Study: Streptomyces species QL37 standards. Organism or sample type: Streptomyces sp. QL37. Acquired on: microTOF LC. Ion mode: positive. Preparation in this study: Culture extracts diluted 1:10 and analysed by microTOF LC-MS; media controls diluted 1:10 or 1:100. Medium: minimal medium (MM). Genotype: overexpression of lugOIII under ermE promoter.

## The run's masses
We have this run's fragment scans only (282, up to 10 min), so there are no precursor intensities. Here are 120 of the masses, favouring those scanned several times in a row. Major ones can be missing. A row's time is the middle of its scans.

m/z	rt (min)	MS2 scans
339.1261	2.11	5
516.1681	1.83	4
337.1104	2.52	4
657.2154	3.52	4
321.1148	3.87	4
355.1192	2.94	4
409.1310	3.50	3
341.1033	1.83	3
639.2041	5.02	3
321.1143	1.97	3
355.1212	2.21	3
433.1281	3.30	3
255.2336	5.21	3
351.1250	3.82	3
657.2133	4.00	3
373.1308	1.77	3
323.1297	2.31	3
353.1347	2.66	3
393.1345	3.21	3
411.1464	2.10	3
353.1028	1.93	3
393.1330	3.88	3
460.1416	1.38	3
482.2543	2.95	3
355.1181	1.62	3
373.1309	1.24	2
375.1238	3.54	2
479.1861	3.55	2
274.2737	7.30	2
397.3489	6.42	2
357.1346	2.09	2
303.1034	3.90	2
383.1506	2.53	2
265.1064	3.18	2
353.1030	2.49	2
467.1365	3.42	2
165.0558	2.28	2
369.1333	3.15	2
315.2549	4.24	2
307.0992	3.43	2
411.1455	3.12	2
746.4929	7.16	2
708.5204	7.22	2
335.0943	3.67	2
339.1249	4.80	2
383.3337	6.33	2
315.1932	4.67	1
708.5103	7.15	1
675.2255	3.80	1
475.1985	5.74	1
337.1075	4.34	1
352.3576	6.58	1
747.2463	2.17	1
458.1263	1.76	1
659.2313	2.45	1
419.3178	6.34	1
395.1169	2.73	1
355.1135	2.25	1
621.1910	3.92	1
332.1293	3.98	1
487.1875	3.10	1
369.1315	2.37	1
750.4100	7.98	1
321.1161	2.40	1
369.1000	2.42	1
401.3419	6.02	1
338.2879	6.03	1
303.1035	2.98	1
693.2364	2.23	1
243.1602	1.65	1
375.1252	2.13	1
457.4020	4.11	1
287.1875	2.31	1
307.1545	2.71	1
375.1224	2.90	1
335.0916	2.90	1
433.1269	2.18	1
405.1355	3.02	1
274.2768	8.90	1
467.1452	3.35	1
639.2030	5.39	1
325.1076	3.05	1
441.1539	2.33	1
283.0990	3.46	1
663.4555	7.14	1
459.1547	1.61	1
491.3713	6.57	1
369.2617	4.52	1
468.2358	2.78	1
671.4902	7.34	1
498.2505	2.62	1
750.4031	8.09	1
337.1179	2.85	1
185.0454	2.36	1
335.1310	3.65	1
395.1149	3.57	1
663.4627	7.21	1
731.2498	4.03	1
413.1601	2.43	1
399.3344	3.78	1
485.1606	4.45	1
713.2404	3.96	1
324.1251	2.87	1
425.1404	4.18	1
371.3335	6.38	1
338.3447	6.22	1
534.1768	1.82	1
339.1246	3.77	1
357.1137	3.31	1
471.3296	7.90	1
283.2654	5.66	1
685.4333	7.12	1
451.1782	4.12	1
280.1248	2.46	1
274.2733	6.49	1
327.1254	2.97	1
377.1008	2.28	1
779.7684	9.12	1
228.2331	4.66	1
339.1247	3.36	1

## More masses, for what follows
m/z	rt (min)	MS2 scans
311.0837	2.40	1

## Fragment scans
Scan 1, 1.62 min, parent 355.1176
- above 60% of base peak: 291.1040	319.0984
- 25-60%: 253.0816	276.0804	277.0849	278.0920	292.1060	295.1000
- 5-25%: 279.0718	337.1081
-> C20H19O6+; most likely C20H18O6 as [M+H]+. No structure assigned. (p = 0.94).
Peaks: 277.0849 C18H13O3+ loss of C2H6O3 | 319.0984 C20H15O4+ loss of 2 H2O | 337.1081 C20H17O5+ loss of H2O

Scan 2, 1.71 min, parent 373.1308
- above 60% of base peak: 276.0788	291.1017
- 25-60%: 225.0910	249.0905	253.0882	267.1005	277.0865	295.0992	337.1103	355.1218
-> C20H21O7+; most likely C20H20O7 as [M+H]+. No structure assigned. (p = 0.96).
Peaks: 225.0910 C15H13O2+ | 249.0905 C17H13O2+ | 253.0882 C16H13O3+ | 267.1005 C17H15O3+ | 277.0865 C18H13O3+ | 295.0992 C18H15O4+ loss of C2H6O3 | 337.1103 C20H17O5+ loss of 2 H2O

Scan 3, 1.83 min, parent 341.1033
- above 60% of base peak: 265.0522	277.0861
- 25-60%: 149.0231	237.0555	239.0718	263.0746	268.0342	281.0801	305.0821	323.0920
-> C19H17O6+; most likely C19H16O6 as [M+H]+. No structure assigned. (p = 0.92).
Peaks: 149.0231 C8H5O3+ | 237.0555 C15H9O3+ | 239.0718 C15H11O3+ | 265.0522 C16H9O4+ loss of C3H8O2 | 277.0861 C18H13O3+ loss of CH2O2 + H2O | 281.0801 C17H13O4+ loss of C2H4O2 | 305.0821 C19H13O4+ loss of 2 H2O | 323.0920 C19H15O5+ loss of H2O

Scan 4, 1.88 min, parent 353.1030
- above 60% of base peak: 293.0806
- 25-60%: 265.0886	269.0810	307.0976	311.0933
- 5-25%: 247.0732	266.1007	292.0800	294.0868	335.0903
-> C20H17O6+; most likely C20H16O6 as [M+H]+. No structure assigned. (p = 0.82).
Chance of each structure for C20H16O6 [M+H]+: COc1cccc2c1C(=O)c1c(O)cc3c(c1C2=O)C(=O)CC(C)(O)C3, p=0.10 | something else, p=0.90
Peaks: 247.0732 C17H11O2+ | 265.0886 C17H13O3+ loss of C3H4O3 | 269.0810 C16H13O4+ loss of C4H4O2 | 293.0806 C18H13O4+ loss of C2H4O2 | 307.0976 C19H15O4+ loss of CH2O2 | 311.0933 C18H15O5+ loss of C2H2O | 335.0903 C20H15O5+ loss of H2O

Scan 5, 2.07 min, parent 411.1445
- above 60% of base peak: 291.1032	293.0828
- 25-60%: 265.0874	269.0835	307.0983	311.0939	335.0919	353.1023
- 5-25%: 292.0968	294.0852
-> C23H23O7+; most likely C23H22O7 as [M+H]+. No structure assigned. (p = 0.85).
Peaks: 265.0874 C17H13O3+ | 269.0835 C16H13O4+ | 293.0828 C18H13O4+ | 307.0983 C19H15O4+ | 311.0939 C18H15O5+ | 335.0919 C20H15O5+ loss of C3H8O2 | 353.1023 C20H17O6+ loss of C3H6O

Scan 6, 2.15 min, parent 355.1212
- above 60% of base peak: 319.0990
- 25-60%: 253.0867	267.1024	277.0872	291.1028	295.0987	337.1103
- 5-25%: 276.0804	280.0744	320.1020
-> C20H19O6+; most likely C20H18O6 as [M+H]+. No structure assigned. (p = 0.98).
Peaks: 253.0867 C16H13O3+ | 267.1024 C17H15O3+ loss of C3H4O3 | 277.0872 C18H13O3+ loss of C2H6O3 | 295.0987 C18H15O4+ loss of C2H4O2 | 319.0990 C20H15O4+ loss of 2 H2O | 337.1103 C20H17O5+ loss of H2O

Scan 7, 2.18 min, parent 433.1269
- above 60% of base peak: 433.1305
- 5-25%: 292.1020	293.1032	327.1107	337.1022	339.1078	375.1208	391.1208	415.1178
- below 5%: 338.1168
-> Appears at about the same time as scan 5, and together they fit one molecule, C23H22O7, as [M+H]+ there and [M+Na]+ here. So this ion is probably C23H22NaO7+.
Peaks: 293.1032 C15H17O6+ | 337.1022 C18H18NaO5+ loss of C5H4O2 | 391.1208 C23H19O6+ | 415.1178 C23H20NaO6+ loss of H2O | 433.1305 C23H22NaO7+ precursor

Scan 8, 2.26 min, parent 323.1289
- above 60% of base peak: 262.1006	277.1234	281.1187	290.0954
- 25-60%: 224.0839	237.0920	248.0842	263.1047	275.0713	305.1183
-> C20H19O4+; most likely C20H18O4 as [M+H]+. No structure assigned. (p = 0.97).
Peaks: 237.0920 C16H13O2+ loss of C4H6O2 | 263.1047 C18H15O2+ loss of C2H4O2 | 275.0713 C18H11O3+ | 277.1234 C19H17O2+ loss of CH2O2 | 281.1187 C18H17O3+ loss of C2H2O | 305.1183 C20H17O3+ loss of H2O

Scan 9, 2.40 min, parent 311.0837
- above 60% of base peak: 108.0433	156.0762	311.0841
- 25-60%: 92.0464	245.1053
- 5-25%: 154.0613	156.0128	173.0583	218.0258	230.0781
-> Formula C12H14N4O4S, ion [M+H]+. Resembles Sulfadimethoxine (COc1cc(NS(=O)(=O)c2ccc(N)cc2)nc(OC)n1) but not peak for peak; possibly an isomer. The spectrum does not separate it from Sulfadoxine (COc1ncnc(NS(=O)(=O)c2ccc(N)cc2)c1OC).
Peaks: 108.0433 C6H6NO+ | 154.0613 C6H8N3O2+ | 156.0128 C6H6NO2S+ | 156.0762 C6H10N3O2+ | 218.0258 C11H8NO2S+ loss of CH7N3O2 | 245.1053 C12H13N4O2+ loss of H2O2S | 311.0841 C12H15N4O4S+ precursor

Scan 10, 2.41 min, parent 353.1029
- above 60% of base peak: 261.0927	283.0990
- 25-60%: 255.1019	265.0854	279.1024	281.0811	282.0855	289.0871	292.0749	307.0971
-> C20H17O6+; most likely C20H16O6 as [M+H]+. No structure assigned. (p = 0.85).
Chance of each structure for C20H16O6 [M+H]+: COc1cccc2c1C(=O)c1c(O)cc3c(c1C2=O)C(=O)CC(C)(O)C3, p=0.08 | stemphyperylenol, O=C1CC(O)C2c3ccc(O)c4c3C(c3ccc(O)c1c32)C(O)CC4=O, p=0.04 | something else, p=0.88
Peaks: 255.1019 C16H15O3+ loss of C4H2O3 | 261.0927 C18H13O2+ loss of C2H4O4 | 265.0854 C17H13O3+ loss of C3H4O3 | 279.1024 C18H15O3+ loss of C2H2O3 | 281.0811 C17H13O4+ loss of C3H4O2 | 283.0990 C17H15O4+ loss of C3H2O2 | 289.0871 C19H13O3+ loss of CH2O2 + H2O | 307.0971 C19H15O4+ loss of CH2O2

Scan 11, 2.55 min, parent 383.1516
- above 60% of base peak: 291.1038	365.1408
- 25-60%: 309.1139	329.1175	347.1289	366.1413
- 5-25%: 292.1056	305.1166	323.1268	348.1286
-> C22H23O6+; most likely C22H22O6 as [M+H]+. No structure assigned. (p = 0.96).
Peaks: 305.1166 C20H17O3+ loss of C2H6O3 | 309.1139 C19H17O4+ loss of C3H6O2 | 323.1268 C20H19O4+ loss of C2H4O2 | 329.1175 C22H17O3+ loss of 3 H2O | 347.1289 C22H19O4+ loss of 2 H2O | 365.1408 C22H21O5+ loss of H2O

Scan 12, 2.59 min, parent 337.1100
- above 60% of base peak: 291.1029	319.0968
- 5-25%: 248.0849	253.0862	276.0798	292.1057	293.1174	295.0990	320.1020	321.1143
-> [M+H]+ of C20H16O5. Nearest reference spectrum 3-hydroxy-8-methoxy-3-methyl-2,4-dihydrobenzo[a]anthracene-1,7,12-trione, COc1cccc2c1C(=O)c1ccc3c(c1C2=O)C(=O)CC(C)(O)C3; the fit is partial, so an isomer is as likely. Class: Phenylpropanoids and polyketides > Angucyclines.
Peaks: 253.0862 C16H13O3+ loss of C4H4O2 | 293.1174 C19H17O3+ loss of CO2 | 295.0990 C18H15O4+ loss of C2H2O | 319.0968 C20H15O4+ loss of H2O

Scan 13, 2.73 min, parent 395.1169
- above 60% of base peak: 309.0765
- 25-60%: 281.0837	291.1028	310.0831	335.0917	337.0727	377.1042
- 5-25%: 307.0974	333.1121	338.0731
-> C22H19O7+; most likely C22H18O7 as [M+H]+. No structure assigned. This scan alone may not settle the call. (p = 0.87).
Chance of each structure for C22H18O7 [M+H]+: COc1cccc2c1C(=O)c1c(cc3c(c1O)C(=O)CC(O)(CC(C)=O)C3)C2=O (in silico), p=0.10 | something else, p=0.90
Peaks: 281.0837 C17H13O4+ | 307.0974 C19H15O4+ loss of C3H4O3 | 309.0765 C18H13O5+ loss of C4H6O2 | 333.1121 C21H17O4+ loss of CH2O3 | 335.0917 C20H15O5+ loss of C2H4O2 | 337.0727 C19H13O6+ loss of C3H6O | 377.1042 C22H17O6+ loss of H2O

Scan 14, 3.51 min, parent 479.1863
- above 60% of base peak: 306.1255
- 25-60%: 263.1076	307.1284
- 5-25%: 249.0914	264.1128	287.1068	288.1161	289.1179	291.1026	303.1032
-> Tentatively CCOc1ccc(OCc2ccc(-c3ccc(-c4ccc(C(C)O)cc4)c(F)c3F)cc2)c(F)c1 or a related isomer (C29H25F3O3, [M+H]+). (p = 0.52).
Peaks: 303.1032 C20H15O3+

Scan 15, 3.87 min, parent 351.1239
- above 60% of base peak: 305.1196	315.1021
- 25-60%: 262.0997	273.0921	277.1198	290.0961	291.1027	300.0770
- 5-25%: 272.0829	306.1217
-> C21H19O5+; most likely C21H18O5 as [M+H]+. No structure assigned. (p = 0.86).
Peaks: 273.0921 C19H13O2+ loss of C2H6O3 | 277.1198 C19H17O2+ loss of C2H2O3 | 305.1196 C20H17O3+ loss of CH2O2 | 315.1021 C21H15O3+ loss of 2 H2O

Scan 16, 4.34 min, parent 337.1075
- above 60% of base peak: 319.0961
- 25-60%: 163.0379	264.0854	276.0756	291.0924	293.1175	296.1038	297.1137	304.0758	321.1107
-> C20H17O5+; most likely C20H16O5 as [M+H]+. No structure assigned. (p = 0.80).
Peaks: 163.0379 C9H7O3+ | 293.1175 C19H17O3+ loss of CO2 | 319.0961 C20H15O4+ loss of H2O

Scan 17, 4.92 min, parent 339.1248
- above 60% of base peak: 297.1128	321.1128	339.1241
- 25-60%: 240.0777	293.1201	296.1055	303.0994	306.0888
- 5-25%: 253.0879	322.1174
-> C20H19O5+; most likely C20H18O5 as [M+H]+. No structure assigned. (p = 0.95).
Peaks: 253.0879 C16H13O3+ loss of C4H6O2 | 293.1201 C19H17O3+ loss of CH2O2 | 297.1128 C18H17O4+ loss of C2H2O | 303.0994 C20H15O3+ loss of 2 H2O | 321.1128 C20H17O4+ loss of H2O | 339.1241 C20H19O5+ precursor

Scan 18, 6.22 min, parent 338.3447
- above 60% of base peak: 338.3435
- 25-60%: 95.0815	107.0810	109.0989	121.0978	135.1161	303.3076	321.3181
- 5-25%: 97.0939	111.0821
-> Probably FA 22:1 amide, C22H43NO, as [M+H]+.

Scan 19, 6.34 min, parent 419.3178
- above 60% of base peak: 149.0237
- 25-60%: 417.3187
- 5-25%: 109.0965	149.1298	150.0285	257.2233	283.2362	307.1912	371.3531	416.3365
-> Tentatively Diisononyl phthalate, CC(C)CCCCCCOC(=O)c1ccccc1C(=O)OCCCCCCC(C)C or a related isomer (C26H42O4, [M+H]+). This scan alone may not settle the call. (p = 0.52).
Peaks: 149.0237 C8H5O3+ | 257.2233 C19H29+ | 307.1912 C18H27O4+

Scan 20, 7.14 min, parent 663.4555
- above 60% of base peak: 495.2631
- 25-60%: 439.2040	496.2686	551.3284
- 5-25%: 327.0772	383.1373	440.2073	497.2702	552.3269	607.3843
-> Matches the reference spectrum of Tris(2,4-di-tert-butylphenyl)phosphate. Formula C42H63O4P, ion [M+H]+, structure CC(C)(C)c1ccc(OP(=O)(Oc2ccc(C(C)(C)C)cc2C(C)(C)C)Oc2ccc(C(C)(C)C)cc2C(C)(C)C)c(C(C)(C)C)c1.
Peaks: 383.1373 C22H24O4P+ | 439.2040 C26H32O4P+ | 495.2631 C30H40O4P+ | 551.3284 C34H48O4P+

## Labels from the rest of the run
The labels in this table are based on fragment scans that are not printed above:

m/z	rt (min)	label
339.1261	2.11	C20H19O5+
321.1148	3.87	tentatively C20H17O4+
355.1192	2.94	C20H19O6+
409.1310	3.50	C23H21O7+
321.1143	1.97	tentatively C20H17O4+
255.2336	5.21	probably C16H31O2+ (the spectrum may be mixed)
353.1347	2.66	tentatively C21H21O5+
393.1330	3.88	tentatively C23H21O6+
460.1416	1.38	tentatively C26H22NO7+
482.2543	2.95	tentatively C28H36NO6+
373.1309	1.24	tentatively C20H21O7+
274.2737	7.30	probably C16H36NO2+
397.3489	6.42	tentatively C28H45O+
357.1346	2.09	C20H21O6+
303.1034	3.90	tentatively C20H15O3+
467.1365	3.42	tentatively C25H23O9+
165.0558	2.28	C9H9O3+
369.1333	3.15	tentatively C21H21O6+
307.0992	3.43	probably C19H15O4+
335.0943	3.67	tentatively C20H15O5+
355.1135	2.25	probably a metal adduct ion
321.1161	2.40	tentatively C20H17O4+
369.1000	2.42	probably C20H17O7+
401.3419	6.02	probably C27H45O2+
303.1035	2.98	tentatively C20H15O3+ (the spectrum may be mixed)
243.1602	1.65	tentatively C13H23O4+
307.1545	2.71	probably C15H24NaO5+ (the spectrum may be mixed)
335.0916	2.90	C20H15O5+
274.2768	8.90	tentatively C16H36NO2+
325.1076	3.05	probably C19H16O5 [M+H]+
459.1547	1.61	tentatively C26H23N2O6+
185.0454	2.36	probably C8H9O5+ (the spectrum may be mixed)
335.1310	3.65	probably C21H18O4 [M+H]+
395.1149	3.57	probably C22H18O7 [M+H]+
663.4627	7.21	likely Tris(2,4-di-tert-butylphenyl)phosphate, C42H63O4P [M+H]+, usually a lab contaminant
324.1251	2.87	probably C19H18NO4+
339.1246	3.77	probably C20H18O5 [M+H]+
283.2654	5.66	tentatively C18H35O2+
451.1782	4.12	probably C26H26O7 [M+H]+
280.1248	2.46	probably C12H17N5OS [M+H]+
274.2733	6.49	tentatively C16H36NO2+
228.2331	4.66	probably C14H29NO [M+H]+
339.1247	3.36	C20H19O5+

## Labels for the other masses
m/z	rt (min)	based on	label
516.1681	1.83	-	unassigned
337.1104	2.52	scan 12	tentatively 3-hydroxy-8-methoxy-3-methyl-2,4-dihydrobenzo[a]anthracene-1,7,12-trione or an isomer, C20H16O5 [M+H]+
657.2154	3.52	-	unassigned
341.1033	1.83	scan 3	probably C19H16O6 [M+H]+
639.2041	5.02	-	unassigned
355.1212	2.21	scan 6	probably C20H18O6 [M+H]+
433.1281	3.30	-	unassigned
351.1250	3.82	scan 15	probably C21H18O5 [M+H]+
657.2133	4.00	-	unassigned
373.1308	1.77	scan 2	probably C20H20O7 [M+H]+
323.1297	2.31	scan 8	probably C20H18O4 [M+H]+
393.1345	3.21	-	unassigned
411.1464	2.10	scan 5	probably C23H22O7 [M+H]+
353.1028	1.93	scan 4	probably C20H16O6 [M+H]+
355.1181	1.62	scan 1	probably C20H18O6 [M+H]+
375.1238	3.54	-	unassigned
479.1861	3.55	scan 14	tentatively CCOc1ccc(OCc2ccc(-c3ccc(-c4ccc(C(C)O)cc4)c(F)c3F)cc2)c(F)c1 or an isomer, C29H25F3O3 [M+H]+
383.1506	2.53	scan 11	probably C22H22O6 [M+H]+
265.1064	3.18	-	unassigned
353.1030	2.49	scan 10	probably C20H16O6 [M+H]+
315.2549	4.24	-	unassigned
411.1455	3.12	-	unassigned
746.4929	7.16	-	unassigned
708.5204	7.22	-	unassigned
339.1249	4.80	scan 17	probably C20H18O5 [M+H]+
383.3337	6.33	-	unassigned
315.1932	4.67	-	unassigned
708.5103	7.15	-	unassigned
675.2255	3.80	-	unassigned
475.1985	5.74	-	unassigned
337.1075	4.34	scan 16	probably C20H16O5 [M+H]+
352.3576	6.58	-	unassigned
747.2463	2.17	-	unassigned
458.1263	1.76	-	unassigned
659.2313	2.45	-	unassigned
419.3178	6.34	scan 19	tentatively Diisononyl phthalate or an isomer, C26H42O4 [M+H]+, usually a lab contaminant
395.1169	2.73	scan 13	probably C22H18O7 [M+H]+
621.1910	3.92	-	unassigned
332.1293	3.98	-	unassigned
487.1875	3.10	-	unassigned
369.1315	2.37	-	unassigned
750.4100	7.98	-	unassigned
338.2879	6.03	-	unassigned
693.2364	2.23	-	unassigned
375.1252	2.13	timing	probably [M+H-2H2O]+ of the molecule that gives 411.1464 (C23H22O7)
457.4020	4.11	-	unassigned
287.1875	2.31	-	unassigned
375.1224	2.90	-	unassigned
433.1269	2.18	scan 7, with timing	probably [M+Na]+ of the molecule that gives 411.1464 (C23H22O7)
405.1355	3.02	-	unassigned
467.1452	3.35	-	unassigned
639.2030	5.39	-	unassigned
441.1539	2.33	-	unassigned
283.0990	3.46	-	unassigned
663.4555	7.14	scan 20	putatively Tris(2,4-di-tert-butylphenyl)phosphate, C42H63O4P [M+H]+, usually a lab contaminant
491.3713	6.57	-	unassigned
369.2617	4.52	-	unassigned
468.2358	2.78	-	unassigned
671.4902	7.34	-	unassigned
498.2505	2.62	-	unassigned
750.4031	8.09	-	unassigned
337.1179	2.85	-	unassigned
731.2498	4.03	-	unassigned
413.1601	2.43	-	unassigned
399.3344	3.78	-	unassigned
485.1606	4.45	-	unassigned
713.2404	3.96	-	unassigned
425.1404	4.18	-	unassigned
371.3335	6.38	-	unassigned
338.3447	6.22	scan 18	likely FA 22:1 amide, C22H43NO [M+H]+, usually a lab contaminant
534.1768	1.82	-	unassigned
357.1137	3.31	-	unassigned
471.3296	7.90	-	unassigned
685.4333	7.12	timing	probably [M+Na]+ of the molecule that gives 663.4555 (putatively Tris(2,4-di-tert-butylphenyl)phosphate), usually a lab contaminant
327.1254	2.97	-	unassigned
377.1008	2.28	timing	probably [M+Na]+ of the molecule that gives 355.1212 (C20H18O6)
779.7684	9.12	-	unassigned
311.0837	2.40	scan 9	tentatively Sulfadimethoxine or an isomer, C12H14N4O4S [M+H]+, often an added standard

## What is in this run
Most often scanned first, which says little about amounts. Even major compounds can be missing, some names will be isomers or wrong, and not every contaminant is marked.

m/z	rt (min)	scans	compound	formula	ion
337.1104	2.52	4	tentatively 3-hydroxy-8-methoxy-3-methyl-2,4-dihydrobenzo[a]anthracene-1,7,12-trione or an isomer	C20H16O5	[M+H]+
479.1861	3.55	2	tentatively CCOc1ccc(OCc2ccc(-c3ccc(-c4ccc(C(C)O)cc4)c(F)c3F)cc2)c(F)c1 or an isomer	C29H25F3O3	[M+H]+
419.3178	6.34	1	tentatively Diisononyl phthalate or an isomer, usually a lab contaminant	C26H42O4	[M+H]+
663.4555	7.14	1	putatively Tris(2,4-di-tert-butylphenyl)phosphate, usually a lab contaminant	C42H63O4P	[M+H]+
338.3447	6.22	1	likely FA 22:1 amide, usually a lab contaminant	C22H43NO	[M+H]+
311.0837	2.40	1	tentatively Sulfadimethoxine or an isomer, often an added standard	C12H14N4O4S	[M+H]+